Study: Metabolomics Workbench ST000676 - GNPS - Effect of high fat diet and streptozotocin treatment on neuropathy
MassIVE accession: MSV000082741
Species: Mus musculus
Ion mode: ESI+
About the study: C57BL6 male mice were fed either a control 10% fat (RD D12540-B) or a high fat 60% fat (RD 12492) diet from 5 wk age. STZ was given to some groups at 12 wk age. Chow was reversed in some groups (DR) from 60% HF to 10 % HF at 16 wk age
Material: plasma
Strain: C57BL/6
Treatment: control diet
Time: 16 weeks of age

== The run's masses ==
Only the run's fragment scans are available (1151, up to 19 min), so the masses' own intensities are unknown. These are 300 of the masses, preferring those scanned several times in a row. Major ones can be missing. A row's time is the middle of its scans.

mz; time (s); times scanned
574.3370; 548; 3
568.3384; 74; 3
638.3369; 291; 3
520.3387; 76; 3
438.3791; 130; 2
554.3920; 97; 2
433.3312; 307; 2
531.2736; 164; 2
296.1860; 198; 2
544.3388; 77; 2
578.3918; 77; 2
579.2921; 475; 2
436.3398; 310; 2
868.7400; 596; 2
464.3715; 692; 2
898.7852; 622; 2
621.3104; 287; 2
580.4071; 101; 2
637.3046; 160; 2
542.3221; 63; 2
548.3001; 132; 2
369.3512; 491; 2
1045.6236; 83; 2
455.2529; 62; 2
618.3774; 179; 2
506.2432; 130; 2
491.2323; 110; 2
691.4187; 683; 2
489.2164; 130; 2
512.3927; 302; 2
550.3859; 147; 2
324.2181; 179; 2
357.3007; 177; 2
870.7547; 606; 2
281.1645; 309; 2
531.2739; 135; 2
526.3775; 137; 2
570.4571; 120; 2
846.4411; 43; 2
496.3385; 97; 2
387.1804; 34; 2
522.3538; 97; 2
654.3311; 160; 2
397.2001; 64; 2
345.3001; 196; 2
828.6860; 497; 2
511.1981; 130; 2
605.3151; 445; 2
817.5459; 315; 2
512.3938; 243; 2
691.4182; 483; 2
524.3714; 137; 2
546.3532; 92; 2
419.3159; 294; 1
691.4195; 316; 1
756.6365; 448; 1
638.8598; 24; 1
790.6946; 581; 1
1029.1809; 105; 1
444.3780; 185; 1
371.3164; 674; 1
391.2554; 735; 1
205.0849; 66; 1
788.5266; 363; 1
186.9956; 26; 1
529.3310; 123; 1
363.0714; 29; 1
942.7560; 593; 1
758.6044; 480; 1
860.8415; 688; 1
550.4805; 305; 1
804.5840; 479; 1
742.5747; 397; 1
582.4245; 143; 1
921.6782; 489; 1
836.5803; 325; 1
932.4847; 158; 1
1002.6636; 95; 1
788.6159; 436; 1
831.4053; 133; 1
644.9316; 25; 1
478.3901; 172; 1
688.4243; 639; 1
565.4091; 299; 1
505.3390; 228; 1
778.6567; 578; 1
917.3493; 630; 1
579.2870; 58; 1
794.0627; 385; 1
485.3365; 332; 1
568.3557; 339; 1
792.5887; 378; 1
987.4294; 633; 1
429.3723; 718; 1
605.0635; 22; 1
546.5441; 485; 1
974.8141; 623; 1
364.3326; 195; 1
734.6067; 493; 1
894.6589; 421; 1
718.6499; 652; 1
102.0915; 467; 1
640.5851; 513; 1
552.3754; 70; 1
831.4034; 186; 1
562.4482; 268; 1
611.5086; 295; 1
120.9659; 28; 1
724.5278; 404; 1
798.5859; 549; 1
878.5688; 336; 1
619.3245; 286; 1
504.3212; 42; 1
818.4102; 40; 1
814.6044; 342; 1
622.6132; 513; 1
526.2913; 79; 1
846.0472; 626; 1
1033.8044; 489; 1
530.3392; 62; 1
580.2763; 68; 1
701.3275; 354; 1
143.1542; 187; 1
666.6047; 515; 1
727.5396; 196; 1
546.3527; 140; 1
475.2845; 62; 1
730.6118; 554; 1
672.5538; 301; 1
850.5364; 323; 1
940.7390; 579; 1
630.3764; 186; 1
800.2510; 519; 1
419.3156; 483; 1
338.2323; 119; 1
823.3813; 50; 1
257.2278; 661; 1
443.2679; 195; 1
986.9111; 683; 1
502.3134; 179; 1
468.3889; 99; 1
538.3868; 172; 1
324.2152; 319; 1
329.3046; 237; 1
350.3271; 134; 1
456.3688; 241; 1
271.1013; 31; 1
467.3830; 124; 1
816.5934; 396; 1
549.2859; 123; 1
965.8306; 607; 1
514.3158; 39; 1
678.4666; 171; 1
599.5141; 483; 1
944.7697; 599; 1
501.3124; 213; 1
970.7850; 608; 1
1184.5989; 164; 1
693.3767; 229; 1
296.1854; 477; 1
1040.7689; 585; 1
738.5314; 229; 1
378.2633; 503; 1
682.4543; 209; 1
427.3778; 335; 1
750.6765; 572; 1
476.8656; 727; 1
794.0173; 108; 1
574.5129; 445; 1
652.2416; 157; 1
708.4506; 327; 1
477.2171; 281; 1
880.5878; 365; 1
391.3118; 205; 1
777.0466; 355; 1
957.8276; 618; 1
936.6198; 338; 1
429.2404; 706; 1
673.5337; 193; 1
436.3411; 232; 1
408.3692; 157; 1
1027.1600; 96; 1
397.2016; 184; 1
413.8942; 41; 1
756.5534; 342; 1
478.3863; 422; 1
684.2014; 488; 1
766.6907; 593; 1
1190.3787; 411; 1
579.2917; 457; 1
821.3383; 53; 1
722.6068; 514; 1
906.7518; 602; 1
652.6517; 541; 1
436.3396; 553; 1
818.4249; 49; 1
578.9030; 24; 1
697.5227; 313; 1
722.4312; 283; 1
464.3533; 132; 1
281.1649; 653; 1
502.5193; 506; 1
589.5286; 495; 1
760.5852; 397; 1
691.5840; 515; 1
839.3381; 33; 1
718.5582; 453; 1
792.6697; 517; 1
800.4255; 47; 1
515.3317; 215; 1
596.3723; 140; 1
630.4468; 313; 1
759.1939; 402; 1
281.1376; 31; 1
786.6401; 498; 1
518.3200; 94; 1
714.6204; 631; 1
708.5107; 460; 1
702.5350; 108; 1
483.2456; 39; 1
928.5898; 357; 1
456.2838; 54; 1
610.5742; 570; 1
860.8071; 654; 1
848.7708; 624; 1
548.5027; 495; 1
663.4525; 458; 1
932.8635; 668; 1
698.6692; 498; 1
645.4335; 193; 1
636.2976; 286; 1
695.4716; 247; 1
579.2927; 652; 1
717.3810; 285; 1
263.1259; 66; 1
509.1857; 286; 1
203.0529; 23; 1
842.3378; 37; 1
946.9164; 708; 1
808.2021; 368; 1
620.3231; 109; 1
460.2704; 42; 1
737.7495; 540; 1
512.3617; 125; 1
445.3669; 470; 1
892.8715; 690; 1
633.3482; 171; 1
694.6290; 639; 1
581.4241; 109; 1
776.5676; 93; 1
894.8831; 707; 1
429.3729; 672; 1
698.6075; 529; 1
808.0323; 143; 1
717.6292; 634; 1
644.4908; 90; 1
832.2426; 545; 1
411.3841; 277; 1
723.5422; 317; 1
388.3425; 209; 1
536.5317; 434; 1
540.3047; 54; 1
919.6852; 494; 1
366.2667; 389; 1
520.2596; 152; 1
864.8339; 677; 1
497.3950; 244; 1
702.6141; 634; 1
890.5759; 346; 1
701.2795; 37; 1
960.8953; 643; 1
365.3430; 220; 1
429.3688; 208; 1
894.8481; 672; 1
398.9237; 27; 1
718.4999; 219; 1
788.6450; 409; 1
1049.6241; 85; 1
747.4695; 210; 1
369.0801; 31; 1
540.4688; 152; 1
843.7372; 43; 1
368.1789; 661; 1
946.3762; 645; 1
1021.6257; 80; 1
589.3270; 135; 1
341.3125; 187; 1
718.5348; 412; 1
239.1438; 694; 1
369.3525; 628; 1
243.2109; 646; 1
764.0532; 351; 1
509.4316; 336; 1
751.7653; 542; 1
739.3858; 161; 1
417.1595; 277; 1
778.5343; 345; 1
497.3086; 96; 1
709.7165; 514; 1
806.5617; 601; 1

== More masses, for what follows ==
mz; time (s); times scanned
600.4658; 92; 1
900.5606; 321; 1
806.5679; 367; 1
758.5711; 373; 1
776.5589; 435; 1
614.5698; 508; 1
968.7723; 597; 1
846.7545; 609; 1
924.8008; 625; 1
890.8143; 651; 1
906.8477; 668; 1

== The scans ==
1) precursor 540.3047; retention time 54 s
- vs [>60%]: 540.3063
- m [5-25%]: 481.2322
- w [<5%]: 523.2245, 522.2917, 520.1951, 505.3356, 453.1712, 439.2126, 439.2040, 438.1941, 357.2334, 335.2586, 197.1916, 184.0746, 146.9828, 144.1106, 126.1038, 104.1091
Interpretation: A weak lead: LPC 18:3, C26H48NO7P, [M+Na]+. (p = 0.59).
Peak formulas, by exact mass:
- m/z 335.2586 C21H35O3+
- m/z 481.2322 C23H39NaO7P+
- m/z 540.3063 precursor

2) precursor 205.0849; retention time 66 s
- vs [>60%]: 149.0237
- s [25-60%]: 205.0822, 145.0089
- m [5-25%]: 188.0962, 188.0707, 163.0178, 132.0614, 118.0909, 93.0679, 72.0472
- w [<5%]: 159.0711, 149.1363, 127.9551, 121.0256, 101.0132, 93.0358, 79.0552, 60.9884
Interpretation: [M+H-H2O]+ of C12H14O4, probably Monobutyl phthalate, CCCCOC(=O)c1ccccc1C(=O)O. (p = 0.76). Likely class: Benzene and substituted derivatives. This scan alone may not settle the call.
Peak formulas, by exact mass:
- m/z 149.0237 C8H5O3+ (*C(=O)c1ccccc1C(=O)O)
Ranked candidates for C12H14O4 [M+H-H2O]+:
- Monobutyl phthalate, CCCCOC(=O)c1ccccc1C(=O)O (0.76)
- none of these (0.24)

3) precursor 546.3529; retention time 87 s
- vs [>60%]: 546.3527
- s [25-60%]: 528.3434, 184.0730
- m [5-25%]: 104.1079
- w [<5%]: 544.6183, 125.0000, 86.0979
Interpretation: LPC 20:3, C28H52NO7P, [M+H]+; lysophosphatidylcholine by its class-specific fragments. The chain is known only by its carbons and double bonds.
Peak formulas, by exact mass:
- m/z 104.1079 C5H14NO+
- m/z 125.0000 C2H6O4P+
- m/z 184.0730 C5H15NO4P+
- m/z 528.3434 C28H51NO6P+
- m/z 546.3527 precursor

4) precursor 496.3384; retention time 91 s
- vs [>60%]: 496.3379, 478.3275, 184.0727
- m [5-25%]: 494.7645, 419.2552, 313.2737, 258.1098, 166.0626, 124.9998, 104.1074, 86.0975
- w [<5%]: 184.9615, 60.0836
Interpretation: Lipid: LPC 16:0 (C24H50NO7P, [M+H]+).
Peak formulas, by exact mass:
- m/z 104.1074 C5H14NO+
- m/z 124.9998 C2H6O4P+
- m/z 166.0626 C5H13NO3P+
- m/z 184.0727 C5H15NO4P+
- m/z 258.1098 C8H21NO6P+
- m/z 313.2737 C19H37O3+
- m/z 419.2552 C21H40O6P+
- m/z 478.3275 C24H49NO6P+
- m/z 496.3379 precursor

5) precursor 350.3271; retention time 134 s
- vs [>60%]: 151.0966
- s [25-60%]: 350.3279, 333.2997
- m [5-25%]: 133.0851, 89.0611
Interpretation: [M+NH4]+ of C19H40O4; a weak lead is 2-[2-(2-tridecoxyethoxy)ethoxy]ethanol, CCCCCCCCCCCCCOCCOCCOCCO or something close to it. (p = 0.51). Likely class: Organooxygen compounds.
Peak formulas, by exact mass:
- m/z 151.0966 C6H15O4+
- m/z 333.2997 C19H41O4+
- m/z 350.3279 precursor

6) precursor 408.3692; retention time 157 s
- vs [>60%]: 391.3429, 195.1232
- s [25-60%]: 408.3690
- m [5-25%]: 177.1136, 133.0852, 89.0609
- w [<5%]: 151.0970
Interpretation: [M+NH4]+ of C22H46O5; a weak lead is 2-[2-[2-(2-tetradecoxyethoxy)ethoxy]ethoxy]ethanol, CCCCCCCCCCCCCCOCCOCCOCCOCCO or something close to it. (p = 0.51). Likely class: Organooxygen compounds.
Peak formulas, by exact mass:
- m/z 151.0970 C6H15O4+
- m/z 195.1232 C8H19O5+
- m/z 391.3429 C22H47O5+
- m/z 408.3690 precursor

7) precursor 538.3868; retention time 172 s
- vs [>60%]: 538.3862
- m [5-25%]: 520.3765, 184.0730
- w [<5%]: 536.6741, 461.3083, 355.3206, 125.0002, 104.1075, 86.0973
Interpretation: [M+H]+ of LPC 19:0, C27H56NO7P (rule-based lipid annotation).
Peak formulas, by exact mass:
- m/z 104.1075 C5H14NO+
- m/z 125.0002 C2H6O4P+
- m/z 184.0730 C5H15NO4P+
- m/z 355.3206 C22H43O3+
- m/z 520.3765 C27H55NO6P+
- m/z 538.3862 precursor

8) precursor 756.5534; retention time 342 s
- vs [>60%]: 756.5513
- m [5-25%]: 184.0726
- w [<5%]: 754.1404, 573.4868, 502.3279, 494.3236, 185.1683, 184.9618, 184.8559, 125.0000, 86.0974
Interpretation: Lipid: PC 34:3 (C42H78NO8P, [M+H]+).
Peak formulas, by exact mass:
- m/z 125.0000 C2H6O4P+
- m/z 184.0726 C5H15NO4P+
- m/z 494.3236 C24H49NO7P+
- m/z 756.5513 precursor

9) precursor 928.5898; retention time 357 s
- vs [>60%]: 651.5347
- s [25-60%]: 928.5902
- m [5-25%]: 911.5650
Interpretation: A weak lead: PI 40:6, C49H83O13P, [M+NH4]+. (p = 0.58).
Peak formulas, by exact mass:
- m/z 911.5650 C49H84O13P+
- m/z 928.5902 precursor

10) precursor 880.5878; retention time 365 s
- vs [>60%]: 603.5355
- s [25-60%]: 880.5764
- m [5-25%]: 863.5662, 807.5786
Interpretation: Lipid: PI 36:2 (C45H83O13P, [M+NH4]+).
Peak formulas, by exact mass:
- m/z 603.5355 C39H71O4+
- m/z 863.5662 C45H84O13P+

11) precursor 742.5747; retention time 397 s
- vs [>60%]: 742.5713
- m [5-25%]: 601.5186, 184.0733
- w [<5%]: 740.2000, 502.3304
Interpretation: Lipid PC O-34:3 (C42H80NO7P, [M+H]+); chains and positions are not fixed. (p = 0.99).
Peak formulas, by exact mass:
- m/z 184.0733 C5H15NO4P+
- m/z 601.5186 C39H69O4+
- m/z 742.5713 precursor

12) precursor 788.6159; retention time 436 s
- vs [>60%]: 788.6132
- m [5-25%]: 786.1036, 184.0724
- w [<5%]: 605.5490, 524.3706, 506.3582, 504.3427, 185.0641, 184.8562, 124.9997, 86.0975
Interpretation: Lipid: PC 36:1 (C44H86NO8P, [M+H]+).
Peak formulas, by exact mass:
- m/z 124.9997 C2H6O4P+
- m/z 184.0724 C5H15NO4P+
- m/z 504.3427 C26H51NO6P+
- m/z 524.3706 C26H55NO7P+
- m/z 605.5490 C39H73O4+
- m/z 788.6132 precursor

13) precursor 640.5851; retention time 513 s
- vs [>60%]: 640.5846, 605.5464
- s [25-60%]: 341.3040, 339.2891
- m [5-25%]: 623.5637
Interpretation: [M+NH4]+ of DG 18:0_18:1, C39H74O5 (rule-based lipid annotation).
Peak formulas, by exact mass:
- m/z 339.2891 C21H39O3+
- m/z 341.3040 C21H41O3+
- m/z 623.5637 C39H75O5+
- m/z 640.5846 precursor

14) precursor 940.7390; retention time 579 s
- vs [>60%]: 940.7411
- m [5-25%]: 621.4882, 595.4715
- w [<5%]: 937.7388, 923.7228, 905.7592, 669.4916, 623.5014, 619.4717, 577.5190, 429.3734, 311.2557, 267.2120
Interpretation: Level 3: TG 58:12 | C61H94O6 | [M+NH4]+.
Peak formulas, by exact mass:
- m/z 267.2120 C20H27+
- m/z 429.3734 C29H49O2+
- m/z 577.5190 C37H69O4+
- m/z 595.4715 C39H63O4+
- m/z 619.4717 C41H63O4+
- m/z 621.4882 C41H65O4+
- m/z 623.5014 C41H67O4+
- m/z 669.4916 C45H65O4+
- m/z 940.7411 precursor

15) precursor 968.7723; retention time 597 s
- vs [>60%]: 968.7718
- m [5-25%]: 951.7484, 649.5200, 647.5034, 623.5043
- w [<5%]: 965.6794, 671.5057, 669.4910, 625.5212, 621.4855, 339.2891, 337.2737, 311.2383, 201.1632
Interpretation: Lipid: TG 60:12 (C63H98O6, [M+NH4]+).
Peak formulas, by exact mass:
- m/z 311.2383 C22H31O+
- m/z 337.2737 C21H37O3+
- m/z 339.2891 C21H39O3+
- m/z 621.4855 C41H65O4+
- m/z 623.5043 C41H67O4+
- m/z 625.5212 C41H69O4+
- m/z 647.5034 C43H67O4+
- m/z 649.5200 C43H69O4+
- m/z 669.4910 C45H65O4+
- m/z 671.5057 C45H67O4+
- m/z 951.7484 C63H99O6+
- m/z 968.7718 precursor

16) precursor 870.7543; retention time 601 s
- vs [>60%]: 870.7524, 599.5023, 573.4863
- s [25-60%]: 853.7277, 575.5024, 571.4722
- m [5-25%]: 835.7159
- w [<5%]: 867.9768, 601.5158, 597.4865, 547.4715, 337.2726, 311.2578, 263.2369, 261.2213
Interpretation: triacylglycerol; TG 52:5; C55H96O6; [M+NH4]+.
Peak formulas, by exact mass:
- m/z 261.2213 C18H29O+
- m/z 263.2369 C18H31O+
- m/z 547.4715 C35H63O4+
- m/z 571.4722 C37H63O4+
- m/z 573.4863 C37H65O4+
- m/z 575.5024 C37H67O4+
- m/z 597.4865 C39H65O4+
- m/z 599.5023 C39H67O4+
- m/z 601.5158 C39H69O4+
- m/z 835.7159 C55H95O5+
- m/z 853.7277 C55H97O6+
- m/z 870.7524 precursor

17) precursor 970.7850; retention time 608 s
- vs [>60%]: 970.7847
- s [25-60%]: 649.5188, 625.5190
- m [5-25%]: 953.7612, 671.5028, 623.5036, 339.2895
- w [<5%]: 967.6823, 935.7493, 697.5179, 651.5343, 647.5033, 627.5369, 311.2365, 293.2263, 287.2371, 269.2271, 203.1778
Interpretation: Lipid: TG 60:11 (C63H100O6, [M+NH4]+).
Peak formulas, by exact mass:
- m/z 269.2271 C20H29+
- m/z 287.2371 C20H31O+
- m/z 311.2365 C22H31O+
- m/z 339.2895 C21H39O3+
- m/z 623.5036 C41H67O4+
- m/z 625.5190 C41H69O4+
- m/z 627.5369 C41H71O4+
- m/z 647.5033 C43H67O4+
- m/z 649.5188 C43H69O4+
- m/z 651.5343 C43H71O4+
- m/z 671.5028 C45H67O4+
- m/z 697.5179 C47H69O4+
- m/z 953.7612 C63H101O6+
- m/z 970.7847 precursor

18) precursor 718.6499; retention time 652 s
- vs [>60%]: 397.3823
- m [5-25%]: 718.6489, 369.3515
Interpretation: [M+NH4]+ of C49H80O2; a weak lead is SE 29:1/20:4, CCC=CCC=CCC=CCC=CCCCCCCC(=O)OC1CCC2(C)C(=CCC3C2CCC2(C)C(C(C)CCC(CC)C(C)C)CCC32)C1 or something close to it. (p = 0.62). Likely class: Steroids and steroid derivatives.
Peak formulas, by exact mass:
- m/z 369.3515 C27H45+
- m/z 397.3823 C29H49+
- m/z 718.6489 precursor

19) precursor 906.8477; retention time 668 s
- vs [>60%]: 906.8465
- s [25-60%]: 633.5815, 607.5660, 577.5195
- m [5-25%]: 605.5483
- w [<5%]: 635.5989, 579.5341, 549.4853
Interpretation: [M+NH4]+ of TG 54:1, C57H108O6 (rule-based lipid annotation).
Peak formulas, by exact mass:
- m/z 577.5195 C37H69O4+
- m/z 579.5341 C37H71O4+
- m/z 605.5483 C39H73O4+
- m/z 607.5660 C39H75O4+
- m/z 633.5815 C41H77O4+
- m/z 906.8465 precursor

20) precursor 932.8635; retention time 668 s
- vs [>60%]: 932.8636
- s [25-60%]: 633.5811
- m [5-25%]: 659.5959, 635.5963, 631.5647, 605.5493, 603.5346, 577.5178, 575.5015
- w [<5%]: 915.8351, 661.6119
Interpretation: triacylglycerol; TG 56:2; C59H110O6; [M+NH4]+. Sum composition; the individual chains are not resolved.
Peak formulas, by exact mass:
- m/z 575.5015 C37H67O4+
- m/z 577.5178 C37H69O4+
- m/z 603.5346 C39H71O4+
- m/z 605.5493 C39H73O4+
- m/z 631.5647 C41H75O4+
- m/z 633.5811 C41H77O4+
- m/z 635.5963 C41H79O4+
- m/z 659.5959 C43H79O4+
- m/z 661.6119 C43H81O4+
- m/z 915.8351 C59H111O6+
- m/z 932.8636 precursor

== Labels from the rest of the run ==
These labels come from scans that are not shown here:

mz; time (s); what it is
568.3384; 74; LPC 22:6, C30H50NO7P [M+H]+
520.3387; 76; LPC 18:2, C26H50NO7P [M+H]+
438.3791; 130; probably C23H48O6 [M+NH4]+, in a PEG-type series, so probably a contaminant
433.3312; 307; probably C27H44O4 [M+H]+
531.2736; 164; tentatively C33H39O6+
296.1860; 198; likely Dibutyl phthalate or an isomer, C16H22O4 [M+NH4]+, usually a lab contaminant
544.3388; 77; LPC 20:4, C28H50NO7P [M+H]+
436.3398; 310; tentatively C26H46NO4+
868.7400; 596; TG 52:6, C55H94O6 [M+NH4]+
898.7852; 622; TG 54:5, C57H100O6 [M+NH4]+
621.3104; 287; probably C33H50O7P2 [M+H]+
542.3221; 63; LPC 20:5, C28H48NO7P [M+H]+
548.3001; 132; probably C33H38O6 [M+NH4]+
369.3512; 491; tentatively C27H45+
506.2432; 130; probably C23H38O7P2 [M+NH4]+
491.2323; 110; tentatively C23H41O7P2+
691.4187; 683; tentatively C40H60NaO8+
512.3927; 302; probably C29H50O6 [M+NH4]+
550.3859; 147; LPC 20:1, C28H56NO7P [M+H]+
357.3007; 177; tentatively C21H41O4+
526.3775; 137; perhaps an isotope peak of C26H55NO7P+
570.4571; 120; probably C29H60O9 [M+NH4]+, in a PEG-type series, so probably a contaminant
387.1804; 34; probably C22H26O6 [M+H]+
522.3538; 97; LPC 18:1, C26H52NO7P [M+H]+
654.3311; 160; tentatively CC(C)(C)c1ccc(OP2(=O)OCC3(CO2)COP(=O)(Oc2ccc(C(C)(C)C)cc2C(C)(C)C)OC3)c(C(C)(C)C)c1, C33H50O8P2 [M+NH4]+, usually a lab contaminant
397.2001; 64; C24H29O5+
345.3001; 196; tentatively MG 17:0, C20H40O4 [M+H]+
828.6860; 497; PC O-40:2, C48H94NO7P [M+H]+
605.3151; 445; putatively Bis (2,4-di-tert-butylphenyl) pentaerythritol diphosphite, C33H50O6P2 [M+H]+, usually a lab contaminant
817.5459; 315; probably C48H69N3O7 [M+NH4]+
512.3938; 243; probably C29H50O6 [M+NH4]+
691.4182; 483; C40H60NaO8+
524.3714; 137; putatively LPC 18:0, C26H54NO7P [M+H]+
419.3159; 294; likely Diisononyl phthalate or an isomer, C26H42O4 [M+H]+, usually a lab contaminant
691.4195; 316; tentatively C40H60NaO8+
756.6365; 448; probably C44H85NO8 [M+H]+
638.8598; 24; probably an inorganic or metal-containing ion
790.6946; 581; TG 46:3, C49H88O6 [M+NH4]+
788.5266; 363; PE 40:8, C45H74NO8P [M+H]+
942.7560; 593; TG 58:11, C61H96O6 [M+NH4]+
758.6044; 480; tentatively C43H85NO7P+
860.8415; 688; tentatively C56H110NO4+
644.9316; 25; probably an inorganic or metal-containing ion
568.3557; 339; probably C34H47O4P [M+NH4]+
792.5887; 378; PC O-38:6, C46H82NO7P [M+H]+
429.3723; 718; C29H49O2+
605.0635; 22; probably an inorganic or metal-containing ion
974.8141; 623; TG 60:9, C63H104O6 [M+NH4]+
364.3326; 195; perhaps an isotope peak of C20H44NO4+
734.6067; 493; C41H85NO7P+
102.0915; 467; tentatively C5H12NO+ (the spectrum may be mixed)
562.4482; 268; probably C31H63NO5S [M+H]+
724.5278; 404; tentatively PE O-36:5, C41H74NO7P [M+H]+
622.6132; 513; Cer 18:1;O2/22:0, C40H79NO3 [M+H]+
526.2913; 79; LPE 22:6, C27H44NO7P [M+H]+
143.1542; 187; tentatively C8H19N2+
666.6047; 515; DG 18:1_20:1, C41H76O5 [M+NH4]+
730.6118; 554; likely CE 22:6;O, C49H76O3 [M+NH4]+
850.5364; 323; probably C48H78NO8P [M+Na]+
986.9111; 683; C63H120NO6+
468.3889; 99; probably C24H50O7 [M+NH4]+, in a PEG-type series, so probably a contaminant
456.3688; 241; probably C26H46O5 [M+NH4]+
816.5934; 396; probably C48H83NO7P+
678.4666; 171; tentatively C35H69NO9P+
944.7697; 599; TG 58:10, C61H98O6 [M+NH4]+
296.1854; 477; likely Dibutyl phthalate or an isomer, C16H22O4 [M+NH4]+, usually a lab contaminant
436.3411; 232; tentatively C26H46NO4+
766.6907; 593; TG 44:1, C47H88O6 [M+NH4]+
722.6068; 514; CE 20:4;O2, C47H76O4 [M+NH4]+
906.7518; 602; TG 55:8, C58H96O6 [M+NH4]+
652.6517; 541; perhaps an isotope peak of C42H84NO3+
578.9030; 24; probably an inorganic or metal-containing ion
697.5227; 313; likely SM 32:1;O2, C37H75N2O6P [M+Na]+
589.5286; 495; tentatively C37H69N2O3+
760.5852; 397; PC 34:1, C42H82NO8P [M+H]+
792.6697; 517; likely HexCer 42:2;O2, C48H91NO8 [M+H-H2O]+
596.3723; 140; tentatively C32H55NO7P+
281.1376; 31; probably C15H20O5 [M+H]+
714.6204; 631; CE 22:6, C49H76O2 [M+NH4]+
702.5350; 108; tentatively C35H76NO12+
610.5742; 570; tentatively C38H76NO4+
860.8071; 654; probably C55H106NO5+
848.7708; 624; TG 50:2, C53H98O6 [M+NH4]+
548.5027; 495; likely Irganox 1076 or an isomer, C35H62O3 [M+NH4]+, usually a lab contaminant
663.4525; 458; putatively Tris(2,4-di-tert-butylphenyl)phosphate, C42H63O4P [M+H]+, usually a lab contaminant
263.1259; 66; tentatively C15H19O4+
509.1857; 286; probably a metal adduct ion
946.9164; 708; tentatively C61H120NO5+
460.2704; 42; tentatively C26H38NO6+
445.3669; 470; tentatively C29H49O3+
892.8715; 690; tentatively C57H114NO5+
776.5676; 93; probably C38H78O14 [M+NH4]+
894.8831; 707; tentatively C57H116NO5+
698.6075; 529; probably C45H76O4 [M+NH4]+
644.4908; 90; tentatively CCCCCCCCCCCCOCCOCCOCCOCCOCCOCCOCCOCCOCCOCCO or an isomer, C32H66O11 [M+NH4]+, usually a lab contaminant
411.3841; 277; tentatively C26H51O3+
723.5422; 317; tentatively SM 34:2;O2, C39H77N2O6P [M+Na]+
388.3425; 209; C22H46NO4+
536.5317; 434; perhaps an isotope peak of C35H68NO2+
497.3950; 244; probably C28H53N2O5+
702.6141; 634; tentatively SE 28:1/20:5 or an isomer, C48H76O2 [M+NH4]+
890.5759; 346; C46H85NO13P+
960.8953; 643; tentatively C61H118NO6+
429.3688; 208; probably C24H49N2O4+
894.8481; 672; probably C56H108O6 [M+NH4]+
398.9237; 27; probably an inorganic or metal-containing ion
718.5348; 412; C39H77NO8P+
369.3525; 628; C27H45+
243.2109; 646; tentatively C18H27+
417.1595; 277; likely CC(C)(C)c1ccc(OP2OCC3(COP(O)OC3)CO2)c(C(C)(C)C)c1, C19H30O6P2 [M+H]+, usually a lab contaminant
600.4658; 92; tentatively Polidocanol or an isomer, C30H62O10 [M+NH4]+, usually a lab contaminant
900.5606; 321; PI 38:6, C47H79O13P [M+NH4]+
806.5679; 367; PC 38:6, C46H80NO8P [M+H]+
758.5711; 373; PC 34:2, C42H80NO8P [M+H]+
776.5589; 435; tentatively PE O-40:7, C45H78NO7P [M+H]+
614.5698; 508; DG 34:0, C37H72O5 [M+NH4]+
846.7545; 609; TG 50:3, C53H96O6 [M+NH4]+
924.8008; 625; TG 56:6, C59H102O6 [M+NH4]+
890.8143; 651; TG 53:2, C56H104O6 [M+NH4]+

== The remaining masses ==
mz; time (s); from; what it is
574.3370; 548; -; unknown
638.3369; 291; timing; probably [M+NH4]+ of the molecule that gives 621.3104 (C33H50O7P2)
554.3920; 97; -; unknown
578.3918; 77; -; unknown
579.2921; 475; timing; probably [2M+Na]+ of the molecule that gives 296.1854 (likely Dibutyl phthalate or an isomer), usually a lab contaminant
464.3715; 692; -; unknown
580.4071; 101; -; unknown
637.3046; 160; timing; probably [M+H]+ of the molecule that gives 654.3311 (C33H50O8P2), usually a lab contaminant
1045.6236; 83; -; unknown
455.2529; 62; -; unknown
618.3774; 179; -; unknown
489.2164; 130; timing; probably [M+H]+ of the molecule that gives 506.2432 (C23H38O7P2)
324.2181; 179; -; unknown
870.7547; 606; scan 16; TG 52:5, C55H96O6 [M+NH4]+
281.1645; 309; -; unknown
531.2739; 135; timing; probably [M+H]+ of the molecule that gives 548.3001 (C33H38O6)
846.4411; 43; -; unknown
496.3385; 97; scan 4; LPC 16:0, C24H50NO7P [M+H]+
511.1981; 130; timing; probably [M+Na]+ of the molecule that gives 506.2432 (C23H38O7P2)
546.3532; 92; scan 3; LPC 20:3, C28H52NO7P [M+H]+
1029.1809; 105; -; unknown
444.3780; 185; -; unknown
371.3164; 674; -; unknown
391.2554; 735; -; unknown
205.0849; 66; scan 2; likely Monobutyl phthalate, C12H14O4 [M+H-H2O]+, usually a lab contaminant
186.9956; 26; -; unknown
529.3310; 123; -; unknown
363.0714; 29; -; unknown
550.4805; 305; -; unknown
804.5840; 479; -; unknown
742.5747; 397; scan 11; PC O-34:3, C42H80NO7P [M+H]+
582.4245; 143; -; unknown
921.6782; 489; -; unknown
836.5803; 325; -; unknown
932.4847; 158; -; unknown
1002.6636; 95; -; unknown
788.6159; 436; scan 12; PC 36:1, C44H86NO8P [M+H]+
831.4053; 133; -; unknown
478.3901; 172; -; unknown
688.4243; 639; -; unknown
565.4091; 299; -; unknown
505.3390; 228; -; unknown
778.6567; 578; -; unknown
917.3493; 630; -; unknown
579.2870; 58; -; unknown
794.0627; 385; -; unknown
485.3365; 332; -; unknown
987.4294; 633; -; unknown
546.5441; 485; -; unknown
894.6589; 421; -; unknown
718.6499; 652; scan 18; tentatively SE 29:1/20:4 or an isomer, C49H80O2 [M+NH4]+
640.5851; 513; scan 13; DG 18:0_18:1, C39H74O5 [M+NH4]+
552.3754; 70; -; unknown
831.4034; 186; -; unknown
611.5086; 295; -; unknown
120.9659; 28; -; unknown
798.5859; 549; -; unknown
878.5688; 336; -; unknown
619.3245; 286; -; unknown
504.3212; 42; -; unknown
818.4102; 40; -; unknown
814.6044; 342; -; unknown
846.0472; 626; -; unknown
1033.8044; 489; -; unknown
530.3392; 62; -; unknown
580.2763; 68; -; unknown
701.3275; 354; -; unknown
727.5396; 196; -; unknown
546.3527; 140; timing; probably [M+Na]+ of the molecule that gives 524.3714 (putatively LPC 18:0)
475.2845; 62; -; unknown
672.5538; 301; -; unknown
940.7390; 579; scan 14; TG 58:12, C61H94O6 [M+NH4]+
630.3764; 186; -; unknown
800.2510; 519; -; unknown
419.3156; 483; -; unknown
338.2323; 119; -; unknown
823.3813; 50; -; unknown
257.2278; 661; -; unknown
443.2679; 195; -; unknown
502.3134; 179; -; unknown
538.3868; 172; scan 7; LPC 19:0, C27H56NO7P [M+H]+
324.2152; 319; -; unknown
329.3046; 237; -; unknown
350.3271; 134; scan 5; tentatively 2-[2-(2-tridecoxyethoxy)ethoxy]ethanol or an isomer, C19H40O4 [M+NH4]+, usually a lab contaminant
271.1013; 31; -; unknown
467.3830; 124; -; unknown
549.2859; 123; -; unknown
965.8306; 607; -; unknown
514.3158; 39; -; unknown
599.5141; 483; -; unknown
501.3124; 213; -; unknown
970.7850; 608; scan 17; TG 60:11, C63H100O6 [M+NH4]+
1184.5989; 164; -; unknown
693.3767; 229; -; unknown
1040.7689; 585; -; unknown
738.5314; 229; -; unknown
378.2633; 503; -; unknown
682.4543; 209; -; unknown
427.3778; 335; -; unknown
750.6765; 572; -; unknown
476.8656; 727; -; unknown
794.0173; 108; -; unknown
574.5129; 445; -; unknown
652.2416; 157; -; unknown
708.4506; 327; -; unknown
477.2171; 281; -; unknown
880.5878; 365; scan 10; PI 36:2, C45H83O13P [M+NH4]+
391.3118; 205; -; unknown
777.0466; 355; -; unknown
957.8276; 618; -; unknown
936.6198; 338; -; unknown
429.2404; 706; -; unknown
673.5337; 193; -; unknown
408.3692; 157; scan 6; tentatively 2-[2-[2-(2-tetradecoxyethoxy)ethoxy]ethoxy]ethanol or an isomer, C22H46O5 [M+NH4]+, usually a lab contaminant
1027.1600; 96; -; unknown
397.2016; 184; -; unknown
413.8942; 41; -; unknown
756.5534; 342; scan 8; PC 34:3, C42H78NO8P [M+H]+
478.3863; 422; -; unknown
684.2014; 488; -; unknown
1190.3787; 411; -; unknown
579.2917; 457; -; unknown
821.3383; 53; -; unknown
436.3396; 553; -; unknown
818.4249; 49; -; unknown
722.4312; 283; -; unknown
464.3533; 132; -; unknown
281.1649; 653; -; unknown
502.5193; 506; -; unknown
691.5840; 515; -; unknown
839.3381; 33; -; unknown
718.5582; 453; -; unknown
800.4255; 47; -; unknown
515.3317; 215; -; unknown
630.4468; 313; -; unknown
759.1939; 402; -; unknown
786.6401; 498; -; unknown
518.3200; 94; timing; probably [M+Na]+ of the molecule that gives 496.3385 (LPC 16:0)
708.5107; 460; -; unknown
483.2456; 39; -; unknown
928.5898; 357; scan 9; tentatively PI 40:6, C49H83O13P [M+NH4]+
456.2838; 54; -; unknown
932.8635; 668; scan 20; TG 56:2, C59H110O6 [M+NH4]+
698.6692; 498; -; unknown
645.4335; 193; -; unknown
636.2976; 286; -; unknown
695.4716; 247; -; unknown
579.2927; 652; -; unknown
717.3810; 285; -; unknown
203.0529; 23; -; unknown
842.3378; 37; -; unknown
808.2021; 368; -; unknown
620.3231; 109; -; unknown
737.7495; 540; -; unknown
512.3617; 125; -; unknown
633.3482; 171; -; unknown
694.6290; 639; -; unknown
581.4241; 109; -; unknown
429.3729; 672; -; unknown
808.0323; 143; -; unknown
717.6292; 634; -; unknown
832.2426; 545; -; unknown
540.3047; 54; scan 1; tentatively LPC 18:3, C26H48NO7P [M+Na]+
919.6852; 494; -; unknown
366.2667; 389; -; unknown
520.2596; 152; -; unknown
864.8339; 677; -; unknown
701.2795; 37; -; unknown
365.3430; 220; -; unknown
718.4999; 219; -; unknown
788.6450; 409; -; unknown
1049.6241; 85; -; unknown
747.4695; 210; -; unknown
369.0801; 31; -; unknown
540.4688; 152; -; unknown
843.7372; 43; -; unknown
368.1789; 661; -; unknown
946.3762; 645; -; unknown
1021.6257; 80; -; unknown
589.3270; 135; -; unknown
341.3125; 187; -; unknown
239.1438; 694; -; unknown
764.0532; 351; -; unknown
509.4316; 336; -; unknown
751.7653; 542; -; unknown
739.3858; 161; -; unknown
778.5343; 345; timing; probably [M+Na]+ of the molecule that gives 756.5534 (PC 34:3)
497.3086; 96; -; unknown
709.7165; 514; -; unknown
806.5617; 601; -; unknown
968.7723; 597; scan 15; TG 60:12, C63H98O6 [M+NH4]+
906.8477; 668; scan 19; TG 54:1, C57H108O6 [M+NH4]+

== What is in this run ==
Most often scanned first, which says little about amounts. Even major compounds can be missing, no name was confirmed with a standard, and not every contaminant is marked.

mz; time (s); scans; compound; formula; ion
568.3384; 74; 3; LPC 22:6; C30H50NO7P; [M+H]+
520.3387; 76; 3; LPC 18:2; C26H50NO7P; [M+H]+
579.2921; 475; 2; likely Dibutyl phthalate or an isomer, usually a lab contaminant; C16H22O4; probably [2M+Na]+
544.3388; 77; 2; LPC 20:4; C28H50NO7P; [M+H]+
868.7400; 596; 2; TG 52:6; C55H94O6; [M+NH4]+
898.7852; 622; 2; TG 54:5; C57H100O6; [M+NH4]+
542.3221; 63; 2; LPC 20:5; C28H48NO7P; [M+H]+
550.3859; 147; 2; LPC 20:1; C28H56NO7P; [M+H]+
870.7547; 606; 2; TG 52:5; C55H96O6; [M+NH4]+
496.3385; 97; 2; LPC 16:0; C24H50NO7P; [M+H]+
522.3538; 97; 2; LPC 18:1; C26H52NO7P; [M+H]+
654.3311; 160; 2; tentatively CC(C)(C)c1ccc(OP2(=O)OCC3(CO2)COP(=O)(Oc2ccc(C(C)(C)C)cc2C(C)(C)C)OC3)c(C(C)(C)C)c1, usually a lab contaminant; C33H50O8P2; [M+NH4]+
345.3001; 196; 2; tentatively MG 17:0; C20H40O4; [M+H]+
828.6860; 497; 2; PC O-40:2; C48H94NO7P; [M+H]+
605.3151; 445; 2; putatively Bis (2,4-di-tert-butylphenyl) pentaerythritol diphosphite, usually a lab contaminant; C33H50O6P2; [M+H]+
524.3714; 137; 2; putatively LPC 18:0; C26H54NO7P; [M+H]+
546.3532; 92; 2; LPC 20:3; C28H52NO7P; [M+H]+
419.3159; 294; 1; likely Diisononyl phthalate or an isomer, usually a lab contaminant; C26H42O4; [M+H]+
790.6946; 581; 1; TG 46:3; C49H88O6; [M+NH4]+
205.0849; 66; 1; likely Monobutyl phthalate, usually a lab contaminant; C12H14O4; [M+H-H2O]+
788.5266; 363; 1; PE 40:8; C45H74NO8P; [M+H]+
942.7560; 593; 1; TG 58:11; C61H96O6; [M+NH4]+
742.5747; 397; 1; PC O-34:3; C42H80NO7P; [M+H]+
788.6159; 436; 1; PC 36:1; C44H86NO8P; [M+H]+
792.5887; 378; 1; PC O-38:6; C46H82NO7P; [M+H]+
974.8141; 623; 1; TG 60:9; C63H104O6; [M+NH4]+
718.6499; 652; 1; tentatively SE 29:1/20:4 or an isomer; C49H80O2; [M+NH4]+
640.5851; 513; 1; DG 18:0_18:1; C39H74O5; [M+NH4]+
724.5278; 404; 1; tentatively PE O-36:5; C41H74NO7P; [M+H]+
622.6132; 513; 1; Cer 18:1;O2/22:0; C40H79NO3; [M+H]+
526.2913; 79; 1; LPE 22:6; C27H44NO7P; [M+H]+
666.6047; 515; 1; DG 18:1_20:1; C41H76O5; [M+NH4]+
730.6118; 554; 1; likely CE 22:6;O; C49H76O3; [M+NH4]+
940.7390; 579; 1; TG 58:12; C61H94O6; [M+NH4]+
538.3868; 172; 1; LPC 19:0; C27H56NO7P; [M+H]+
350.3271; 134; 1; tentatively 2-[2-(2-tridecoxyethoxy)ethoxy]ethanol or an isomer, usually a lab contaminant; C19H40O4; [M+NH4]+
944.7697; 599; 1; TG 58:10; C61H98O6; [M+NH4]+
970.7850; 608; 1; TG 60:11; C63H100O6; [M+NH4]+
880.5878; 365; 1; PI 36:2; C45H83O13P; [M+NH4]+
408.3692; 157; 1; tentatively 2-[2-[2-(2-tetradecoxyethoxy)ethoxy]ethoxy]ethanol or an isomer, usually a lab contaminant; C22H46O5; [M+NH4]+
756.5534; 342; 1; PC 34:3; C42H78NO8P; [M+H]+
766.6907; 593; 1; TG 44:1; C47H88O6; [M+NH4]+
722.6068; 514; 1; CE 20:4;O2; C47H76O4; [M+NH4]+
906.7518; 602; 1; TG 55:8; C58H96O6; [M+NH4]+
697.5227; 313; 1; likely SM 32:1;O2; C37H75N2O6P; [M+Na]+
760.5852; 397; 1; PC 34:1; C42H82NO8P; [M+H]+
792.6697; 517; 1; likely HexCer 42:2;O2; C48H91NO8; [M+H-H2O]+
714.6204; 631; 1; CE 22:6; C49H76O2; [M+NH4]+
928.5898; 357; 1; tentatively PI 40:6; C49H83O13P; [M+NH4]+
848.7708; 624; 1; TG 50:2; C53H98O6; [M+NH4]+
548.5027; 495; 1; likely Irganox 1076 or an isomer, usually a lab contaminant; C35H62O3; [M+NH4]+
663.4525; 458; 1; putatively Tris(2,4-di-tert-butylphenyl)phosphate, usually a lab contaminant; C42H63O4P; [M+H]+
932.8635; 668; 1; TG 56:2; C59H110O6; [M+NH4]+
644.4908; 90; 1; tentatively CCCCCCCCCCCCOCCOCCOCCOCCOCCOCCOCCOCCOCCOCCO or an isomer, usually a lab contaminant; C32H66O11; [M+NH4]+
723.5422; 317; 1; tentatively SM 34:2;O2; C39H77N2O6P; [M+Na]+
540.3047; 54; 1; tentatively LPC 18:3; C26H48NO7P; [M+Na]+
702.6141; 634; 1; tentatively SE 28:1/20:5 or an isomer; C48H76O2; [M+NH4]+
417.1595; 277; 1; likely CC(C)(C)c1ccc(OP2OCC3(COP(O)OC3)CO2)c(C(C)(C)C)c1, usually a lab contaminant; C19H30O6P2; [M+H]+
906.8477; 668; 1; TG 54:1; C57H108O6; [M+NH4]+
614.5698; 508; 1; DG 34:0; C37H72O5; [M+NH4]+
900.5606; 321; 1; PI 38:6; C47H79O13P; [M+NH4]+
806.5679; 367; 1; PC 38:6; C46H80NO8P; [M+H]+
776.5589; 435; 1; tentatively PE O-40:7; C45H78NO7P; [M+H]+
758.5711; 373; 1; PC 34:2; C42H80NO8P; [M+H]+
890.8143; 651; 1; TG 53:2; C56H104O6; [M+NH4]+
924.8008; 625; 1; TG 56:6; C59H102O6; [M+NH4]+
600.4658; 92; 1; tentatively Polidocanol or an isomer, usually a lab contaminant; C30H62O10; [M+NH4]+
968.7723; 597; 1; TG 60:12; C63H98O6; [M+NH4]+
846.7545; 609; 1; TG 50:3; C53H96O6; [M+NH4]+